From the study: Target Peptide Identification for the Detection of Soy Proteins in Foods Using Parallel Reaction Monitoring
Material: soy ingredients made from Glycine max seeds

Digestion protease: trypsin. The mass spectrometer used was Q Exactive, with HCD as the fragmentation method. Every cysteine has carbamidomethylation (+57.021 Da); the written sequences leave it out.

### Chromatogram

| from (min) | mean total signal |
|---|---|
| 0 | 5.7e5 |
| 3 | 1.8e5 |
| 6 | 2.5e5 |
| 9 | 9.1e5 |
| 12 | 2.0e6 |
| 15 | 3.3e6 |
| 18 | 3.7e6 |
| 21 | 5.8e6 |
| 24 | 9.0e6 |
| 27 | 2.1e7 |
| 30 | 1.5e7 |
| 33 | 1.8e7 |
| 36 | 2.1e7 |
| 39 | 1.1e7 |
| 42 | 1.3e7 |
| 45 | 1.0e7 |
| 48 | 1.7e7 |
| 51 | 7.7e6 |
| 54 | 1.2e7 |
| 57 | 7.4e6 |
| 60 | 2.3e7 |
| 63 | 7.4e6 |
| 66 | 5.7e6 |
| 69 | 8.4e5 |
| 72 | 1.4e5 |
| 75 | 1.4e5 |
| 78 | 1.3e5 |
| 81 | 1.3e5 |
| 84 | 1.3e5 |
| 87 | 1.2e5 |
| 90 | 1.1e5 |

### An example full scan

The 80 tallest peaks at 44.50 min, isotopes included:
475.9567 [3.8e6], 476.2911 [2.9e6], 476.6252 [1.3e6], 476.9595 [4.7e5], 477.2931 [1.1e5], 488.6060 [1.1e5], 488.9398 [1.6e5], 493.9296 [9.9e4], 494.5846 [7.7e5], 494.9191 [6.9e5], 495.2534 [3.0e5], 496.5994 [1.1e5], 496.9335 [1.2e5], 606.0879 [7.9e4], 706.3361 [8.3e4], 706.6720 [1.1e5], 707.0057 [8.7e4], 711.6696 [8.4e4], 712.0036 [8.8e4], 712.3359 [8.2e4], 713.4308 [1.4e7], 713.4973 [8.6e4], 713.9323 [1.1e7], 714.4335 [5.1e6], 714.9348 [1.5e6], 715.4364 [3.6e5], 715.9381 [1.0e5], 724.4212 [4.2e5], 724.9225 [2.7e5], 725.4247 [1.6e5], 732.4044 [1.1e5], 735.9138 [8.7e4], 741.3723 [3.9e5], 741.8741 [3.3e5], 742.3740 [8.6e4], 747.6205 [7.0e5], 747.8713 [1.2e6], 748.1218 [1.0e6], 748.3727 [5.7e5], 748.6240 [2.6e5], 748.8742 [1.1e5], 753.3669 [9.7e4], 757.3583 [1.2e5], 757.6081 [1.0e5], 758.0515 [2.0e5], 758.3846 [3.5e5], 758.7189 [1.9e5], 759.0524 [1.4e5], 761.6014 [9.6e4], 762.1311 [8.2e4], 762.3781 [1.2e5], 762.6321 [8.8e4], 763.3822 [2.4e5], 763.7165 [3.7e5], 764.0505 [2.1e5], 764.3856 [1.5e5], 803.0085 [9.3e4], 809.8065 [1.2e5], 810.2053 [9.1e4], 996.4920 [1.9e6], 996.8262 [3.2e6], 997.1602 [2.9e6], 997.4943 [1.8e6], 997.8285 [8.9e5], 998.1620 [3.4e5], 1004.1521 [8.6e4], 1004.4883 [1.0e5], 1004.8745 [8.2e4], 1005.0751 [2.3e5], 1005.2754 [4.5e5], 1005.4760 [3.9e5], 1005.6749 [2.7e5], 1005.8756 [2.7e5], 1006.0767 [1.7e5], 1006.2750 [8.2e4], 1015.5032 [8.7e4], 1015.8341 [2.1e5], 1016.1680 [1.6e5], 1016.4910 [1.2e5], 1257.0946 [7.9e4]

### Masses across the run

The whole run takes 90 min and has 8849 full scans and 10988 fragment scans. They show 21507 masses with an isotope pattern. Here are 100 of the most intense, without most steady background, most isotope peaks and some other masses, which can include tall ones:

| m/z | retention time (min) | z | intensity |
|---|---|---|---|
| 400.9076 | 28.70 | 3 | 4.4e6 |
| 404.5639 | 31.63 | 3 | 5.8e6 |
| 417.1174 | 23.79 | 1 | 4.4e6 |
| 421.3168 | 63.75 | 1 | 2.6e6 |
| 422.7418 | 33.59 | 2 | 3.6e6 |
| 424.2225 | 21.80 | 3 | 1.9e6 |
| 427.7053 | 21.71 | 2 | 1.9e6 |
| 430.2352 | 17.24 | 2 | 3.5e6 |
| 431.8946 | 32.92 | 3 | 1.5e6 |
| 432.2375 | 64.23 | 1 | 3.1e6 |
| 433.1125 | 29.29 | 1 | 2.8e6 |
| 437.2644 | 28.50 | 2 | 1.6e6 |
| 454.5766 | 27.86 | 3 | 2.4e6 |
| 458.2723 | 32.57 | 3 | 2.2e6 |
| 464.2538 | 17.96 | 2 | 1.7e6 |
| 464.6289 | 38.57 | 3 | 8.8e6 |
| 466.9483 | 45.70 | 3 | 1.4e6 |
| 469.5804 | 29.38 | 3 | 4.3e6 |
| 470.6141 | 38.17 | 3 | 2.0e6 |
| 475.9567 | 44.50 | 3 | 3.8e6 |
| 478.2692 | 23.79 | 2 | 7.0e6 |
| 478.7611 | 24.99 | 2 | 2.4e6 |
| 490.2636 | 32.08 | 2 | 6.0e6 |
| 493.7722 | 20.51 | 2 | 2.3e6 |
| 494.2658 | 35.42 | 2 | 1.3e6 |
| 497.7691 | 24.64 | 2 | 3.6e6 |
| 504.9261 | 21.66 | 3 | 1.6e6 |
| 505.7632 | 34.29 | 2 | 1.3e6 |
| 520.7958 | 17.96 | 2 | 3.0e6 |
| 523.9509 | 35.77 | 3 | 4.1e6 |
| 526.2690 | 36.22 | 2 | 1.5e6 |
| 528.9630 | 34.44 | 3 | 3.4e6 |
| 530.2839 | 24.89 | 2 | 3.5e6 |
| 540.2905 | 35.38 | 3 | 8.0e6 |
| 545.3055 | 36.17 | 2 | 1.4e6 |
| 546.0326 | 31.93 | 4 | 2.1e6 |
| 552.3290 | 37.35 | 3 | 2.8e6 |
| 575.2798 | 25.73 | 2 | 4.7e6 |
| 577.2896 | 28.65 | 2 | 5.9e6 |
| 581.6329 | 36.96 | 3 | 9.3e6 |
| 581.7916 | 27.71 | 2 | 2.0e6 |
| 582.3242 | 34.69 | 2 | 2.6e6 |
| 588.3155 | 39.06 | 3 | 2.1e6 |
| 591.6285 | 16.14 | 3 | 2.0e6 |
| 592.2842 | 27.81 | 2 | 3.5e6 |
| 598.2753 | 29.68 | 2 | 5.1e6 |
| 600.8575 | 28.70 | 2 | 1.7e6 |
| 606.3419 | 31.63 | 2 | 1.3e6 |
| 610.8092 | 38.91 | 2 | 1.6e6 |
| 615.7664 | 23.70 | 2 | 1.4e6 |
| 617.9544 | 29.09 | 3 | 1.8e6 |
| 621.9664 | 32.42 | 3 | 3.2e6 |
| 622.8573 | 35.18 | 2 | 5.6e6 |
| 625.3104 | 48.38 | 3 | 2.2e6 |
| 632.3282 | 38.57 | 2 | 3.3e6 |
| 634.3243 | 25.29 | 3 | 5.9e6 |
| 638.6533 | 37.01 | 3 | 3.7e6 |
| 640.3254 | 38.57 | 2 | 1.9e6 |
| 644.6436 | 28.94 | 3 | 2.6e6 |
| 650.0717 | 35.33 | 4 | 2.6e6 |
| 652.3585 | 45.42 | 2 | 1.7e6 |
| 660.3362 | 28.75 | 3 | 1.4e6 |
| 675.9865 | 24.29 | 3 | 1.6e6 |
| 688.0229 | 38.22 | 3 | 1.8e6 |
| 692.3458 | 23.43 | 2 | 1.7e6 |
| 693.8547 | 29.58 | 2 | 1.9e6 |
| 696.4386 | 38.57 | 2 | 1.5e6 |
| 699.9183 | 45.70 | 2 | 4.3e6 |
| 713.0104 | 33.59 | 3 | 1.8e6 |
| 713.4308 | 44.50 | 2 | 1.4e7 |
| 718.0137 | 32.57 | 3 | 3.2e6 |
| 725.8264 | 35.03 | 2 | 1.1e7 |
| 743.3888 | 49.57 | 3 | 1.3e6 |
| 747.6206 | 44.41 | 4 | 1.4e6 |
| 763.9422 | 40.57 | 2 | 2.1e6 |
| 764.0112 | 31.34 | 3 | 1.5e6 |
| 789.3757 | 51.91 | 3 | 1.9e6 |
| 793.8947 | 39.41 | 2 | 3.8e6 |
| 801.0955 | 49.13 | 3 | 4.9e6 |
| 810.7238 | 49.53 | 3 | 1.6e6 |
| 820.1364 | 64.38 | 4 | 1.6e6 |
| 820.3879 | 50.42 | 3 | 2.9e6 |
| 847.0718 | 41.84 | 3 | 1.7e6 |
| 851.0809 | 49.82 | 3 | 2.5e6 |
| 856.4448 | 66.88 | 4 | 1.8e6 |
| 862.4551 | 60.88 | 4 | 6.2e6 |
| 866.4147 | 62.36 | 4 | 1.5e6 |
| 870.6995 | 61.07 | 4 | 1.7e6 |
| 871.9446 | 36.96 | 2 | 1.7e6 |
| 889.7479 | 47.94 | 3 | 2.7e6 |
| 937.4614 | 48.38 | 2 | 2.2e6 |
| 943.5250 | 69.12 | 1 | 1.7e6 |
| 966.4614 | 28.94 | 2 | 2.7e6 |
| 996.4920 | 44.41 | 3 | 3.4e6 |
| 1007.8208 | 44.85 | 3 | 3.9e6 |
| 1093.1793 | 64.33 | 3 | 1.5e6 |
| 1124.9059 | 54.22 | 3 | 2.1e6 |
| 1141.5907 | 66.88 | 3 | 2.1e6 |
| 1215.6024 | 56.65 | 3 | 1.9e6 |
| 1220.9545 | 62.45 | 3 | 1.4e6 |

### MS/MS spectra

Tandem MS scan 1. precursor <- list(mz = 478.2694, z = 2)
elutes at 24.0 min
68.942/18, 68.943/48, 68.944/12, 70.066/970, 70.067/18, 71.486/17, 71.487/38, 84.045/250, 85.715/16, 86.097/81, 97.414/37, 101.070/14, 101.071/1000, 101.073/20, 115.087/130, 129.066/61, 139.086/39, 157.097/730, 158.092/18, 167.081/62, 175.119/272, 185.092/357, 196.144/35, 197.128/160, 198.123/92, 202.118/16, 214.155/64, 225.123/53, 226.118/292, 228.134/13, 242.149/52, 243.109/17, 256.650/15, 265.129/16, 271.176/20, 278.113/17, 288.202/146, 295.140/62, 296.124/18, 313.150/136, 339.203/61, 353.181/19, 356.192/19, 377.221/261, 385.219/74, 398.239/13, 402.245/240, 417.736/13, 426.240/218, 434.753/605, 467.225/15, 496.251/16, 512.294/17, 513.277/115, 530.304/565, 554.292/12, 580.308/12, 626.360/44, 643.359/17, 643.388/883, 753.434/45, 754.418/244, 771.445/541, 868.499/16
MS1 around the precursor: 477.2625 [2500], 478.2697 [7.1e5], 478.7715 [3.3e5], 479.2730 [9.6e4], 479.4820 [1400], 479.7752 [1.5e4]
Best match: SPQLQNLR (0.99)
Source protein: Beta-conglycinin alpha subunit 1 (CG-3, P0DO16)
Peaks accounted for: 70.066 is imm(P) | 84.045 is imm(Q-NH3) | 86.097 is imm(L/I) | 101.071 is imm(Q) | 157.097 is a2 | 158.092 is y1-NH3 | 167.081 is b2-H2O | 175.119 is y1 | 185.092 is b2 | 198.123 is internal-PQ-CO | 214.155 is internal-QL-CO | 226.118 is internal-PQ | 228.134 is internal-NL | 242.149 is internal-QL | 243.109 is internal-QN | 271.176 is y2-NH3 | 288.202 is y2 | 295.140 is b3-H2O | 296.124 is b3-NH3 | 313.150 is b3 | 339.203 is internal-PQL | 356.192 is internal-LQN | 385.219 is y3-NH3 | 402.245 is y3 | 434.753 is y7(2+) | 512.294 is y4-H2O | 513.277 is y4-NH3 | 530.304 is y4 | 554.292 is b5 | 626.360 is y5-NH3 | 643.388 is y5 | 754.418 is y6-NH3 | 771.445 is y6 | 868.499 is y7

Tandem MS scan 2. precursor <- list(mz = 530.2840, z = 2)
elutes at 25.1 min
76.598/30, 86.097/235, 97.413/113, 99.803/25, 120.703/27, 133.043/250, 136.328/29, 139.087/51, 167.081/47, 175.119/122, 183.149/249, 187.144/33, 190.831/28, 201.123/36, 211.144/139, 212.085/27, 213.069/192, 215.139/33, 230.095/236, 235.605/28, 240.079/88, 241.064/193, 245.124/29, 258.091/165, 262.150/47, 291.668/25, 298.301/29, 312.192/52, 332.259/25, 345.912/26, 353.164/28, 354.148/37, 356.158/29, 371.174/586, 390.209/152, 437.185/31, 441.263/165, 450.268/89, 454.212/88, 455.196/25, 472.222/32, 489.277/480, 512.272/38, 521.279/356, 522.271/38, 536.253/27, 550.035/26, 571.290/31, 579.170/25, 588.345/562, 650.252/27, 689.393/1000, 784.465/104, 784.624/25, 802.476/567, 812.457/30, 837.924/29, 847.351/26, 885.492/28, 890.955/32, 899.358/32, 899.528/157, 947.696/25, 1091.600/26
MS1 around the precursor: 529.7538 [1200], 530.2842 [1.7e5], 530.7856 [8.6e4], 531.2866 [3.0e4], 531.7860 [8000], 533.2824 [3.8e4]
Best match: CPLTVVQSR (0.99)
Source protein: Trypsin inhibitor A (KTI3, P01070) (or a close relative)
Peaks accounted for: 86.097 is imm(L/I) | 133.043 is a1 | 175.119 is y1 | 183.149 is internal-PL-CO | 187.144 is internal-LT-CO | 201.123 is internal-TV | 211.144 is internal-PL | 215.139 is internal-LT | 230.095 is a2 | 240.079 is b2-H2O | 245.124 is y2-NH3 | 258.091 is b2 | 262.150 is y2 | 312.192 is internal-PLT | 353.164 is b3-H2O | 371.174 is b3 | 390.209 is y3 | 441.263 is y8-H2O(2+) | 450.268 is y8(2+) | 454.212 is b4-H2O | 472.222 is b4 | 489.277 is y4 | 521.279 is parent-H2O(2+) | 571.290 is b5 | 588.345 is y5 | 689.393 is y6 | 784.465 is y7-H2O | 802.476 is y7 | 899.528 is y8

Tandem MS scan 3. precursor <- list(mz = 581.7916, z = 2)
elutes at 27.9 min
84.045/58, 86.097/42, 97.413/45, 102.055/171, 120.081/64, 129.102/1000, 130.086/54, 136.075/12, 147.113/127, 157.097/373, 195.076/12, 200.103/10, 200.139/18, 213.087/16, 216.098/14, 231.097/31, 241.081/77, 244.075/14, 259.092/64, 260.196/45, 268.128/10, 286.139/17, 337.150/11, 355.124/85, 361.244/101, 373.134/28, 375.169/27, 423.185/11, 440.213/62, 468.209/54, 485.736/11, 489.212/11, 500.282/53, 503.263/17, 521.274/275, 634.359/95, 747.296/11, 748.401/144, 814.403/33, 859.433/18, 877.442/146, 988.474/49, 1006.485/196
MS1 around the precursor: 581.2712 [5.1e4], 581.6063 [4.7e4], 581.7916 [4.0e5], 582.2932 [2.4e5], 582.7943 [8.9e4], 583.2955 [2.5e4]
Best match: GVEENICTLK (0.99)
Source protein: Glycinin G4 (GY4, P02858)
Peaks accounted for: 84.045 is imm(E-H2O) | 86.097 is imm(L/I) | 102.055 is imm(E) | 129.102 is a2 | 130.086 is y1-NH3 | 147.113 is y1 | 157.097 is b2 | 231.097 is internal-EE-CO | 241.081 is internal-EE-H2O | 259.092 is internal-EE | 260.196 is y2 | 268.128 is b3-H2O | 286.139 is b3 | 355.124 is internal-EEN-H2O | 361.244 is y3 | 373.134 is internal-EEN | 375.169 is internal-ICT | 489.212 is internal-NICT | 503.263 is y4-H2O | 521.274 is y4 | 634.359 is y5 | 748.401 is y6 | 859.433 is y7-H2O | 877.442 is y7 | 988.474 is y8-H2O | 1006.485 is y8

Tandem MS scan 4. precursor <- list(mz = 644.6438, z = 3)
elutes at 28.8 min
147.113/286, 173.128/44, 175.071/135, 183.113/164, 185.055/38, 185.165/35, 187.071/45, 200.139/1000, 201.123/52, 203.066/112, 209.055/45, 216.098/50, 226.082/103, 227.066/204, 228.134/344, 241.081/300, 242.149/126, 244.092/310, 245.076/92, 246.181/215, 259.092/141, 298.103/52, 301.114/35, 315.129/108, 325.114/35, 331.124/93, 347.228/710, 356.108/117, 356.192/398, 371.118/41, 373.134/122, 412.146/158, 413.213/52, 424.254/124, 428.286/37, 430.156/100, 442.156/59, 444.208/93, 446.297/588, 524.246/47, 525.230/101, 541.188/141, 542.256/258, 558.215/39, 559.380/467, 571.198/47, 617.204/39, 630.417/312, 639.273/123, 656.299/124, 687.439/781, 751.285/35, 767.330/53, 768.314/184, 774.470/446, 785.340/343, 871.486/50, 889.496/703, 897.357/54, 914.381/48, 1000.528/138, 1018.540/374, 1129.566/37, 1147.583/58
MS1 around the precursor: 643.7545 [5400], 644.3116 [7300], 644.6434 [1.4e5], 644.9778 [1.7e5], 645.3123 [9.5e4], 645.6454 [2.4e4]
Best match: NLQGENEEEDSGAIVTVK (0.99)
Source protein: Glycinin G2 (GY2, P04405)
Peaks accounted for: 147.113 is y1 | 173.128 is internal-VT-CO | 175.071 is internal-DS-CO | 183.113 is internal-VT-H2O | 185.055 is internal-DS-H2O | 187.071 is internal-GE | 200.139 is a2 | 201.123 is internal-VT | 203.066 is internal-DS | 216.098 is internal-SGA | 226.082 is internal-EN-H2O | 227.066 is internal-ED-H2O | 228.134 is b2 | 241.081 is internal-EE-H2O | 242.149 is internal-LQ | 244.092 is internal-EN | 245.076 is internal-ED | 246.181 is y2 | 259.092 is internal-EE | 301.114 is internal-GEN | 315.129 is internal-QGE | 331.124 is internal-DSGA | 347.228 is y3 | 356.192 is b3 | 373.134 is internal-ENE | 413.213 is b4 | 428.286 is y4-H2O | 430.156 is internal-GENE | 446.297 is y4 | 524.246 is b5-H2O | 525.230 is b5-NH3 | 542.256 is b5 | 559.380 is y5 | 630.417 is y6 | 639.273 is b6-NH3 | 656.299 is b6 | 687.439 is y7 | 767.330 is b7-H2O | 768.314 is b7-NH3 | 774.470 is y8 | 785.340 is b7 | 871.486 is y9-H2O | 889.496 is y9 | 897.357 is b8-NH3 | 914.381 is b8 | 1000.528 is y10-H2O | 1018.540 is y10 | 1129.566 is y11-H2O | 1147.583 is y11

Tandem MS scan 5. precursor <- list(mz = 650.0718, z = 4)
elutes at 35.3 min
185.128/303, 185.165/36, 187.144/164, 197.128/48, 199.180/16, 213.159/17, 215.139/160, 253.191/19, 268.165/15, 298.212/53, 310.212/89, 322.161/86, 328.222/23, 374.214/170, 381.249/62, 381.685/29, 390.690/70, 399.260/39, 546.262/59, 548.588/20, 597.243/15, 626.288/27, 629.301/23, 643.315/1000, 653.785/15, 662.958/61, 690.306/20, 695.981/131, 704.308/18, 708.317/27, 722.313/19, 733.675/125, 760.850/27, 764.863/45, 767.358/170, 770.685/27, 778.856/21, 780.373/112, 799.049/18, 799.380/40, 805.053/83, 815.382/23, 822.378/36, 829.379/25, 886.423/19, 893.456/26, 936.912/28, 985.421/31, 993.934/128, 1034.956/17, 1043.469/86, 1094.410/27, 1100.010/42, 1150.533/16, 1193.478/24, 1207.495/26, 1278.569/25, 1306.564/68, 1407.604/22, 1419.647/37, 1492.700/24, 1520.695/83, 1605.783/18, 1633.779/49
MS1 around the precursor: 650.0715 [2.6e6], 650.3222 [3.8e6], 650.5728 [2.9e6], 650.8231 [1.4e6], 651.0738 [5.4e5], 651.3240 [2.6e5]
Best match: AILTLVNNDDRDSYNLHPGDAQR (0.99)
Source protein: Beta-conglycinin beta subunit 2 (CG-4, F7J077)
Peaks accounted for: 185.128 is b2 | 185.165 is internal-LV-CO | 187.144 is internal-LT-CO | 197.128 is internal-LT-H2O | 213.159 is internal-LV | 215.139 is internal-LT | 298.212 is b3 | 310.212 is internal-ILT-H2O | 322.161 is y6(2+) | 328.222 is internal-ILT | 374.214 is y3 | 381.249 is b4-H2O | 381.685 is y7-H2O(2+) | 390.690 is y7(2+) | 399.260 is b4 | 546.262 is y5 | 548.588 is y14(3+) | 626.288 is y6-NH3 | 629.301 is y11(2+) | 643.315 is y6 | 662.958 is y17(3+) | 695.981 is y18(3+) | 733.675 is y19(3+) | 764.863 is y13(2+) | 767.358 is y20(3+) | 780.373 is y7 | 805.053 is y21(3+) | 822.378 is y14(2+) | 893.456 is y8 | 936.912 is y16(2+) | 985.421 is y17-NH3(2+) | 993.934 is y17(2+) | 1034.956 is y18-NH3(2+) | 1043.469 is y18(2+) | 1100.010 is y19(2+) | 1150.533 is y20(2+)

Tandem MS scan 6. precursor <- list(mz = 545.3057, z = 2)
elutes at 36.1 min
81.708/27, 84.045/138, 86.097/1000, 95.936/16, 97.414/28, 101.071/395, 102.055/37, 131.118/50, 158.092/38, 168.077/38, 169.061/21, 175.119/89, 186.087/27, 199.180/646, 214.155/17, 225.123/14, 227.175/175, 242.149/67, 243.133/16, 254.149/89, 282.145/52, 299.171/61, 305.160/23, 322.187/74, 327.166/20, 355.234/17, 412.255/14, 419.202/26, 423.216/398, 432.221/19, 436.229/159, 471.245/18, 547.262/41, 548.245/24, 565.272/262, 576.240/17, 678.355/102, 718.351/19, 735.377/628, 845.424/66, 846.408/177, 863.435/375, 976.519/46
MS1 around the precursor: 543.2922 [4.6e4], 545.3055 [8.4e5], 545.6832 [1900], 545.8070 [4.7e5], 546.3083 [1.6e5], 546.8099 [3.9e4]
Best match: LLQGIENFR (0.99)
Source protein: Sucrose-binding protein (SBP, Q04672)
Peaks accounted for: 84.045 is imm(E-H2O) | 86.097 is imm(L/I) | 101.071 is imm(Q) | 102.055 is imm(E) | 158.092 is y1-NH3 | 175.119 is y1 | 186.087 is internal-QG | 199.180 is a2 | 214.155 is internal-LQ-CO | 225.123 is internal-IE-H2O | 227.175 is b2 | 242.149 is internal-LQ | 243.133 is internal-IE | 299.171 is internal-LQG | 305.160 is y2-NH3 | 322.187 is y2 | 355.234 is b3 | 412.255 is b4 | 419.202 is y3-NH3 | 423.216 is y7-H2O(2+) | 432.221 is y7(2+) | 436.229 is y3 | 547.262 is y4-H2O | 548.245 is y4-NH3 | 565.272 is y4 | 678.355 is y5 | 718.351 is y6-NH3 | 735.377 is y6 | 845.424 is y7-H2O | 846.408 is y7-NH3 | 863.435 is y7 | 976.519 is y8

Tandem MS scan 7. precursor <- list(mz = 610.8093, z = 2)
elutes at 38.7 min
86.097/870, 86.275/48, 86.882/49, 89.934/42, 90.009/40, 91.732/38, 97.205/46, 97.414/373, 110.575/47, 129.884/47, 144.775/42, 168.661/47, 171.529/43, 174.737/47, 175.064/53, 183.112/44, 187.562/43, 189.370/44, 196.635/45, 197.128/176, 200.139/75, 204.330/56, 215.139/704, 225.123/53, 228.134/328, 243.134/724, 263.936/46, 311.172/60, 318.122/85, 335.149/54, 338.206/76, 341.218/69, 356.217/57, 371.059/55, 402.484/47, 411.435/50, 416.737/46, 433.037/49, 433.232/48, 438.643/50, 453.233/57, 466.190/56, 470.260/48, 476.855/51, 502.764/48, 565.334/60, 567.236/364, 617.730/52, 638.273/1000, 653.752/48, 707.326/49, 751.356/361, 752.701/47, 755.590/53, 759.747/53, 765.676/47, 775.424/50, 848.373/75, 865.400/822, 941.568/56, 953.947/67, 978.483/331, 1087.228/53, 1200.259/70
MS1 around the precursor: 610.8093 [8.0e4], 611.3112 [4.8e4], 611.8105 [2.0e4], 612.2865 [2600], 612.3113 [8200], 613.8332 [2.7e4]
Best match: ELINLATMCR (0.99)
Source protein: 2S seed storage albumin protein (P19594)
Peaks accounted for: 86.097 is imm(L/I) | 200.139 is internal-IN-CO | 215.139 is a2 | 225.123 is b2-H2O | 228.134 is internal-IN | 243.134 is b2 | 318.122 is y2-NH3 | 335.149 is y2 | 338.206 is b3-H2O | 341.218 is internal-LIN | 356.217 is b3 | 453.233 is b4-NH3 | 466.190 is y3 | 470.260 is b4 | 565.334 is b5-H2O | 567.236 is y4 | 638.273 is y5 | 751.356 is y6 | 848.373 is y7-NH3 | 865.400 is y7 | 978.483 is y8

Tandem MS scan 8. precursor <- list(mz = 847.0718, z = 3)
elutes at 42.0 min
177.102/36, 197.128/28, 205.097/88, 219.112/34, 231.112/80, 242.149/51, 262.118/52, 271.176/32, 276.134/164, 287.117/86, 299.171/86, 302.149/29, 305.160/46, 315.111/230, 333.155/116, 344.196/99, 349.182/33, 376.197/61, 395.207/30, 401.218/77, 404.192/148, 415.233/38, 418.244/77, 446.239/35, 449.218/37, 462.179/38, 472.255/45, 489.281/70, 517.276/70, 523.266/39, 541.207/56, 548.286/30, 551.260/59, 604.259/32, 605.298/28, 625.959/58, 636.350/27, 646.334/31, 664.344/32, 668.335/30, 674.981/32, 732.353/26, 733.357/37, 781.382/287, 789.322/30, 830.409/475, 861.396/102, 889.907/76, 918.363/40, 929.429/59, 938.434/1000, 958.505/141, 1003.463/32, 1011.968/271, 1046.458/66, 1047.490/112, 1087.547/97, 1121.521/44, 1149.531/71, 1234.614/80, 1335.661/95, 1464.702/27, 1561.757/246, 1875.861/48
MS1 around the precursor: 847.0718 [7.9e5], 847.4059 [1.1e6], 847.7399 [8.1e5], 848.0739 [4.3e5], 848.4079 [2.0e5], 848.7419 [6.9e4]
Best match: GAIGFAFPGCPETFEKPQQQSSR (0.99)
Source protein: Glycinin G5 (GY5, P04347)
Peaks accounted for: 177.102 is internal-GF-CO | 205.097 is internal-GF | 219.112 is internal-FA | 242.149 is b3 | 271.176 is a4 | 276.134 is internal-GFA | 299.171 is b4 | 302.149 is internal-FPG | 315.111 is internal-PGC | 349.182 is y3 | 418.244 is a5 | 446.239 is b5 | 462.179 is internal-FPGC | 489.281 is a6 | 517.276 is b6 | 541.207 is internal-PGCPE | 604.259 is internal-PETFE | 605.298 is y5 | 636.350 is a7 | 646.334 is b7-H2O | 664.344 is b7 | 668.335 is y11(2+) | 732.353 is internal-PETFEK | 733.357 is y6 | 781.382 is y13(2+) | 830.409 is y7 | 861.396 is y14(2+) | 889.907 is y15(2+) | 929.429 is y16-H2O(2+) | 938.434 is y16(2+) | 958.505 is y8 | 1003.463 is y17-NH3(2+) | 1011.968 is y17(2+) | 1047.490 is y18(2+) | 1087.547 is y9 | 1149.531 is y20(2+) | 1234.614 is y10 | 1335.661 is y11 | 1464.702 is y12 | 1561.757 is y13 | 1875.861 is y16

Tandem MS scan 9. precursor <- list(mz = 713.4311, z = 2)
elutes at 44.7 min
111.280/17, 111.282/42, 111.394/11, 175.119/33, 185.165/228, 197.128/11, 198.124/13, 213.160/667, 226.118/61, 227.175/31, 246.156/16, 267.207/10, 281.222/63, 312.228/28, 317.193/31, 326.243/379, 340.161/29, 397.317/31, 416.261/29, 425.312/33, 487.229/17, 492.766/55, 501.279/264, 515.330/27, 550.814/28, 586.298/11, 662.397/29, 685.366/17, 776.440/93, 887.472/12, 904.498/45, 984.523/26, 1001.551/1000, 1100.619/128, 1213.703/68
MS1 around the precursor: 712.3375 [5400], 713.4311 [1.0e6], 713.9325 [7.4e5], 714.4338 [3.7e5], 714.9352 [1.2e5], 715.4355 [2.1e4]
Best match: VLIVPQNFVVAAR (0.99)
Source protein: Glycinin G1 (GY1, P04776)
Peaks accounted for: 175.119 is y1 | 185.165 is a2 | 197.128 is internal-VP | 198.124 is internal-PQ-CO | 213.160 is b2 | 226.118 is internal-PQ | 227.175 is internal-LI | 246.156 is y2 | 317.193 is y3 | 326.243 is b3 | 340.161 is internal-PQN | 397.317 is a4 | 416.261 is y4 | 425.312 is b4 | 487.229 is internal-PQNF | 492.766 is y9-NH3(2+) | 501.279 is y9(2+) | 515.330 is y5 | 550.814 is y10(2+) | 586.298 is internal-PQNFV | 662.397 is y6 | 685.366 is internal-PQNFVV | 776.440 is y7 | 887.472 is y8-NH3 | 904.498 is y8 | 984.523 is y9-NH3 | 1001.551 is y9 | 1100.619 is y10 | 1213.703 is y11

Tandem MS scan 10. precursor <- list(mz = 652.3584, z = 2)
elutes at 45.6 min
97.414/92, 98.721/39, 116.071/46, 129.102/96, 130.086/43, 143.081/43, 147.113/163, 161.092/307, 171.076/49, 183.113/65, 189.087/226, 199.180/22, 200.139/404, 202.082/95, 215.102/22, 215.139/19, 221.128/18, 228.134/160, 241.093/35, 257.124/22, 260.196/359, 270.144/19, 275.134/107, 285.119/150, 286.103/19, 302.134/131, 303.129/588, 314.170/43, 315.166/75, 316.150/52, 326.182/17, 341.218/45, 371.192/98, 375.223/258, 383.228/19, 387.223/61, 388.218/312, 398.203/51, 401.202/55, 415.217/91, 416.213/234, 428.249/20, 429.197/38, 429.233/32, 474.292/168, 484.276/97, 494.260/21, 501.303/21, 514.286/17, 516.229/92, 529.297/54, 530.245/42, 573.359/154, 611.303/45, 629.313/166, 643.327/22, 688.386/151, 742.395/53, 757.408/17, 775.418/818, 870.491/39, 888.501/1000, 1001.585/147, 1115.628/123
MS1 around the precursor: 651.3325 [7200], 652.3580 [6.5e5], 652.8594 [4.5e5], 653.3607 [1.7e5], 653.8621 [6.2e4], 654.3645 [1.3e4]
Best match: TSNILSDVVDLK (0.99)
Source protein: Lectin (LE1, P05046)
Peaks accounted for: 129.102 is y1-H2O | 130.086 is y1-NH3 | 147.113 is y1 | 161.092 is a2 | 171.076 is b2-H2O | 189.087 is b2 | 200.139 is internal-NI-CO | 202.082 is internal-SN | 215.102 is internal-DV | 228.134 is internal-NI | 260.196 is y2 | 275.134 is a3 | 285.119 is b3-H2O | 286.103 is b3-NH3 | 302.134 is internal-SDV | 303.129 is b3 | 314.170 is internal-DVV | 315.166 is internal-SNI | 316.150 is internal-LSD | 341.218 is internal-NIL | 375.223 is y3 | 388.218 is a4 | 398.203 is b4-H2O | 401.202 is internal-SDVV | 415.217 is internal-LSDV | 416.213 is b4 | 428.249 is internal-SNIL | 429.197 is internal-DVVD | 429.233 is internal-ILSD | 474.292 is y4 | 501.303 is a5 | 529.297 is b5 | 573.359 is y5 | 688.386 is y6 | 757.408 is y7-H2O | 775.418 is y7 | 870.491 is y8-H2O | 888.501 is y8 | 1001.585 is y9 | 1115.628 is y10

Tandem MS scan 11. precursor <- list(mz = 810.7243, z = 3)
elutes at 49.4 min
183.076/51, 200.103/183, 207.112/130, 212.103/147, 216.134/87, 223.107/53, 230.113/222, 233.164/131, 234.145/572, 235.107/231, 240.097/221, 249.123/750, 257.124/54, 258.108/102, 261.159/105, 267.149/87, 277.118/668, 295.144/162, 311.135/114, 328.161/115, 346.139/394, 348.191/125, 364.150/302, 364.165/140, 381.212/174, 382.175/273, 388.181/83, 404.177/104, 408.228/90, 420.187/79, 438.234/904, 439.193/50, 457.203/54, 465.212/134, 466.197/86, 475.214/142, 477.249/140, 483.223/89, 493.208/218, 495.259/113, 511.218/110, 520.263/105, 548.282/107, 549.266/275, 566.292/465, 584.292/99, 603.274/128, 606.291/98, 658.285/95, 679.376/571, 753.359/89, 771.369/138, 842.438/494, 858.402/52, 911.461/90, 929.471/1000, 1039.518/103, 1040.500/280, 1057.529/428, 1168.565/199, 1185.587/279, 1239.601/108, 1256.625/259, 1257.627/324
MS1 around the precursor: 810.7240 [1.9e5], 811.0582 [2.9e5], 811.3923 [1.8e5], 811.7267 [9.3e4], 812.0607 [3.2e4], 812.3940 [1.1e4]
Best match: FESFFLSSTQAQQSYLQGFSK (0.99)
Source protein: Beta-conglycinin alpha' subunit (CG-1, P11827)
Peaks accounted for: 200.103 is internal-QA | 207.112 is internal-SF-CO | 212.103 is internal-TQ-H2O | 216.134 is y2-H2O | 230.113 is internal-TQ | 233.164 is internal-FL-CO | 234.145 is y2 | 235.107 is internal-SF | 249.123 is a2 | 257.124 is internal-QQ | 261.159 is internal-FL | 267.149 is internal-FF-CO | 277.118 is b2 | 295.144 is internal-FF | 328.161 is internal-QAQ | 346.139 is b3-H2O | 348.191 is internal-FLS | 364.150 is b3 | 364.165 is internal-SFF-H2O | 381.212 is y3 | 382.175 is internal-SFF | 388.181 is internal-STQA | 404.177 is internal-SSTQ | 408.228 is internal-FFL | 420.187 is internal-QGFS | 438.234 is y4 | 483.223 is a4 | 493.208 is b4-H2O | 495.259 is internal-SFFL | 511.218 is b4 | 520.263 is y9-H2O(2+) | 548.282 is y5-H2O | 549.266 is y5-NH3 | 566.292 is y5 | 584.292 is y10-H2O(2+) | 658.285 is b5 | 679.376 is y6 | 753.359 is b6-H2O | 771.369 is b6 | 842.438 is y7 | 858.402 is b7 | 911.461 is y8-H2O | 929.471 is y8 | 1039.518 is y9-H2O | 1040.500 is y9-NH3 | 1057.529 is y9 | 1168.565 is y10-NH3 | 1185.587 is y10 | 1239.601 is y11-NH3 | 1256.625 is y11 | 1257.627 is y11 M+1

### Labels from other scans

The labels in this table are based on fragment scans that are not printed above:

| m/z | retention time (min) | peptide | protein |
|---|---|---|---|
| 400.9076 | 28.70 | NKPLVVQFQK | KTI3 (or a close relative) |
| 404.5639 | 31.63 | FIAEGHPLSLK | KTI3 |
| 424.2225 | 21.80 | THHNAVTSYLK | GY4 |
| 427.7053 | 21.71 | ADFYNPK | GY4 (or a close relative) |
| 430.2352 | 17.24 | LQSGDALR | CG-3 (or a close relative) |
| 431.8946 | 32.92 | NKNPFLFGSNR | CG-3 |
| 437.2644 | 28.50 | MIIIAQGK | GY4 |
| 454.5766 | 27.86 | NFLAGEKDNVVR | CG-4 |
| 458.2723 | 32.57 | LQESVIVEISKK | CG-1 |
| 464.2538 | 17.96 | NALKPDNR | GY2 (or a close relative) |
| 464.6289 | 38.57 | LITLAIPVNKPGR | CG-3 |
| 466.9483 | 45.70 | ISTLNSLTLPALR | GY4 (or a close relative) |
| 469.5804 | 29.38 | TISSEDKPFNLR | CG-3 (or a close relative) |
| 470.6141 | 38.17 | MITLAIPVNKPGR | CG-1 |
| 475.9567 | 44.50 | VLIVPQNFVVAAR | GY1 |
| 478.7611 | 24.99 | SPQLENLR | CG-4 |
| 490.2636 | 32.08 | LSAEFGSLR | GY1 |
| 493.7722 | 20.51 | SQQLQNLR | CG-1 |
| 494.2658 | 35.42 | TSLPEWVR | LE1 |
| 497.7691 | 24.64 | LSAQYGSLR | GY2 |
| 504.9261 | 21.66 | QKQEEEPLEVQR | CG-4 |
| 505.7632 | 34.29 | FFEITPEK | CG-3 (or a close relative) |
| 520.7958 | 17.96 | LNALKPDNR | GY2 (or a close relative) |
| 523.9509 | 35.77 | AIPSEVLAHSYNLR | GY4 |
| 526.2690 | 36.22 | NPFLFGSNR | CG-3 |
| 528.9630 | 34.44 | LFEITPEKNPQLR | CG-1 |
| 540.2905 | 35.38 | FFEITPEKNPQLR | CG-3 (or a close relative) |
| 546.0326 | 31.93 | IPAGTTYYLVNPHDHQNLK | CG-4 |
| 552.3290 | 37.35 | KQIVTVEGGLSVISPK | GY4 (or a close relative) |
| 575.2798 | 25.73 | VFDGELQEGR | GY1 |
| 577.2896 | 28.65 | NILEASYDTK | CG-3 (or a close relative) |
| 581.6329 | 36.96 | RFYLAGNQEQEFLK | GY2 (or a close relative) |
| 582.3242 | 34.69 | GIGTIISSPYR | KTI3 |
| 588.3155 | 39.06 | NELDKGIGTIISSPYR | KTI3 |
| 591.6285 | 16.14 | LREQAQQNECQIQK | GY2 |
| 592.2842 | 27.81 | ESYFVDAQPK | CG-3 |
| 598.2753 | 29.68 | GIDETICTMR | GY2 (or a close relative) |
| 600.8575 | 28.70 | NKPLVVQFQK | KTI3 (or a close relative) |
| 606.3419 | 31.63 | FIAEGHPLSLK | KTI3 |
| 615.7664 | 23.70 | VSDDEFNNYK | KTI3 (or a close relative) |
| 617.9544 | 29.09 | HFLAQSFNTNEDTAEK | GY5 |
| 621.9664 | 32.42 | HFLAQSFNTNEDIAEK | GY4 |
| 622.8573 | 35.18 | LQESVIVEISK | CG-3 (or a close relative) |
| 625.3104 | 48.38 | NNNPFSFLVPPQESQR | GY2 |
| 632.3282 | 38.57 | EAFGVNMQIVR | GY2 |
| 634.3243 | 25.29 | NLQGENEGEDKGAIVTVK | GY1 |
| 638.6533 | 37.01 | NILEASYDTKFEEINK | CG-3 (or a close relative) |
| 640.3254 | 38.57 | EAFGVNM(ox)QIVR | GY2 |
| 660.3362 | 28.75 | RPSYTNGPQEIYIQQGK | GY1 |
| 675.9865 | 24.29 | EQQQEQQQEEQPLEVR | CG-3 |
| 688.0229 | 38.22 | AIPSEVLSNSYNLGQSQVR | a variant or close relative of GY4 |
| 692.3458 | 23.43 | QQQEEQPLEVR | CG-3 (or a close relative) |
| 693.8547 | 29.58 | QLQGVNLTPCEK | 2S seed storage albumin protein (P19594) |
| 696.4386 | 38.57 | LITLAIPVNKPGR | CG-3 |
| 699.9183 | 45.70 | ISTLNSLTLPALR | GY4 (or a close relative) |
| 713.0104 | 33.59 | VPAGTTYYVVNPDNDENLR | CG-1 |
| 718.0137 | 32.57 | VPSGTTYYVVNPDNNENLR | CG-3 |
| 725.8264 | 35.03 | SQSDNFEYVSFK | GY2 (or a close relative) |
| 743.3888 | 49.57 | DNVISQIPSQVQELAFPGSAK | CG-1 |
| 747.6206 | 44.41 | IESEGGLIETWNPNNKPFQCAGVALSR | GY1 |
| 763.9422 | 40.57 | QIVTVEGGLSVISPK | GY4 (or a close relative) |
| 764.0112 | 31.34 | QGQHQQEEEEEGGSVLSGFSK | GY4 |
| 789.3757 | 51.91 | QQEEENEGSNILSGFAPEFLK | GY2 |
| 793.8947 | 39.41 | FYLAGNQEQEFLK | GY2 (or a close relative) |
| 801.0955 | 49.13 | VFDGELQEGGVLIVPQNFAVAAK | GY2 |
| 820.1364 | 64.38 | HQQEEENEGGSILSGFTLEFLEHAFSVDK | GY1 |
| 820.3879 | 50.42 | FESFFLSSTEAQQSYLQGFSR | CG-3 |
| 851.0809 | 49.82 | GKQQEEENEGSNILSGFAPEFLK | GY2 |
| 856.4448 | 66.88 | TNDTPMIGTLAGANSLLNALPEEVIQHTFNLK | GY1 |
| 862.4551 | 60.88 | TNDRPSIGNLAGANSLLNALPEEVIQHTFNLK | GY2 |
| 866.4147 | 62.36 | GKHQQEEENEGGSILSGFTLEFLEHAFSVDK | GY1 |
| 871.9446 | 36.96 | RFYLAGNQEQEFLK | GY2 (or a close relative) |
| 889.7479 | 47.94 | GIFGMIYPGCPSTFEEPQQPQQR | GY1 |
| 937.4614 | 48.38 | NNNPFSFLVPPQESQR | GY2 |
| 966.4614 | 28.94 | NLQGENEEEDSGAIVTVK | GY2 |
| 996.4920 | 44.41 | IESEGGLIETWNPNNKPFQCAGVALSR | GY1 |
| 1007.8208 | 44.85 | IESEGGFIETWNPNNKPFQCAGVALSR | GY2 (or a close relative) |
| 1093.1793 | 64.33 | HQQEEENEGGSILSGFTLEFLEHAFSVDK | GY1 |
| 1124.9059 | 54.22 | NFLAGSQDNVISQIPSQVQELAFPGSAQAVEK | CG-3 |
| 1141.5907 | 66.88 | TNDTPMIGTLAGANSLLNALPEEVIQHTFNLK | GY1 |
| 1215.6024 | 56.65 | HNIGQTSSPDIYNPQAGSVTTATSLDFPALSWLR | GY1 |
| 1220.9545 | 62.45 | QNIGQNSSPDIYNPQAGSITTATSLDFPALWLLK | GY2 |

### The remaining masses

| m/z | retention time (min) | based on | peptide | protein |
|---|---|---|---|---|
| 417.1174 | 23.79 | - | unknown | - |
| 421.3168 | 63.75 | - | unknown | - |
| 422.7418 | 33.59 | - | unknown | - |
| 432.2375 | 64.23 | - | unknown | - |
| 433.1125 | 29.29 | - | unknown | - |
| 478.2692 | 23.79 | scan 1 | SPQLQNLR | CG-3 |
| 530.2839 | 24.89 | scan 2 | CPLTVVQSR | KTI3 (or a close relative) |
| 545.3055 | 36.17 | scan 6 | LLQGIENFR | SBP |
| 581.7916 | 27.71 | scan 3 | GVEENICTLK | GY4 |
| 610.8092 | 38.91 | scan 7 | ELINLATMCR | 2S seed storage albumin protein (P19594) |
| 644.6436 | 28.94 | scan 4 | NLQGENEEEDSGAIVTVK | GY2 |
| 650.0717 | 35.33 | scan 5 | AILTLVNNDDRDSYNLHPGDAQR | CG-4 |
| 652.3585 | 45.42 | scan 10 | TSNILSDVVDLK | LE1 |
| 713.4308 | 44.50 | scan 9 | VLIVPQNFVVAAR | GY1 |
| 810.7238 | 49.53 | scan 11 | FESFFLSSTQAQQSYLQGFSK | CG-1 |
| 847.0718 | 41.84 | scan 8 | GAIGFAFPGCPETFEKPQQQSSR | GY5 |
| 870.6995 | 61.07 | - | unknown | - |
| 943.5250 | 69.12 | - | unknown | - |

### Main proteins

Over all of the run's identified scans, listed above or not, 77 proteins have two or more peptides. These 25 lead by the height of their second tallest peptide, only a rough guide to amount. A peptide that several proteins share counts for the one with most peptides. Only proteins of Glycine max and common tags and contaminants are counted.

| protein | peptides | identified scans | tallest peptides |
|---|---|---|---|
| Glycinin G2 (GY2, P04405) | 44 | 448 | 1.1e7 9.3e6 6.2e6 |
| Beta-conglycinin alpha subunit 1 (CG-3, P0DO16) | 47 | 554 | 8.8e6 8.0e6 7.0e6 |
| Glycinin G1 (GY1, P04776) | 29 | 486 | 1.4e7 6.0e6 5.9e6 |
| Trypsin inhibitor A (KTI3, P01070) | 14 | 146 | 5.8e6 4.4e6 3.5e6 |
| Glycinin G4 (GY4, P02858) | 46 | 414 | 4.3e6 4.1e6 3.2e6 |
| Beta-conglycinin beta subunit 2 (CG-4, F7J077) | 34 | 273 | 2.6e6 2.4e6 2.4e6 |
| Beta-conglycinin alpha' subunit (CG-1, P11827) | 32 | 294 | 3.4e6 2.3e6 2.2e6 |
| Glycinin G5 (GY5, P04347) | 13 | 115 | 1.8e6 1.7e6 8.9e5 |
| 2S seed storage albumin protein (P19594) | 10 | 84 | 1.9e6 1.6e6 8.2e5 |
| Sucrose-binding protein (SBP, Q04672) | 36 | 183 | 1.4e6 1.3e6 8.5e5 |
| Lectin (LE1, P05046) | 13 | 90 | 1.7e6 1.3e6 8.2e5 |
| Basic 7S globulin (BG, P13917) | 16 | 115 | 8.6e5 8.2e5 7.7e5 |
| Cupin type-1 domain-containing protein (GLYMA_13G123500, A0A0R0GMV1) | 6 | 58 | 1.2e6 6.1e5 5.1e5 |
| Napin-type 2S albumin 1 (LOC547892, Q9ZNZ4) | 8 | 32 | 8.1e5 5.3e5 3.6e5 |
| P34 probable thiol protease (P22895) | 10 | 102 | 8.9e5 5.1e5 4.5e5 |
| Basic 7S globulin 2 (Q8RVH5) | 7 | 41 | 4.8e5 4.5e5 3.8e5 |
| Glycinin G3 (GY3, P11828) | 13 | 71 | 5.6e5 4.3e5 4.0e5 |
| Kunitz-type trypsin inhibitor KTI1 (KTI1, P25272) | 10 | 71 | 5.0e5 4.1e5 4.0e5 |
| Seed maturation protein PM31 (PM31, Q9XET1) | 9 | 41 | 4.4e5 2.9e5 2.1e5 |
| alcohol dehydrogenase (LOC100775490, A0A0R4J4U4) | 19 | 54 | 2.9e5 2.5e5 2.3e5 |
| Dehydrin (GLYMA_09G185500, K7LEQ5) | 10 | 43 | 4.2e5 2.5e5 2.0e5 |
| Cupin type-1 domain-containing protein (GLYMA_02G145700, I1JF86) | 14 | 45 | 2.8e5 2.1e5 1.5e5 |
| P24 oleosin isoform B (P29531) | 12 | 55 | 3.4e5 1.9e5 1.3e5 |
| Uncharacterized protein (LOC100809384, A0A0R0J965) | 10 | 32 | 2.4e5 1.8e5 1.6e5 |
| Beta-conglycinin beta subunit 1 (CG-4, P25974) | 2 | 10 | 3.0e5 1.7e5 |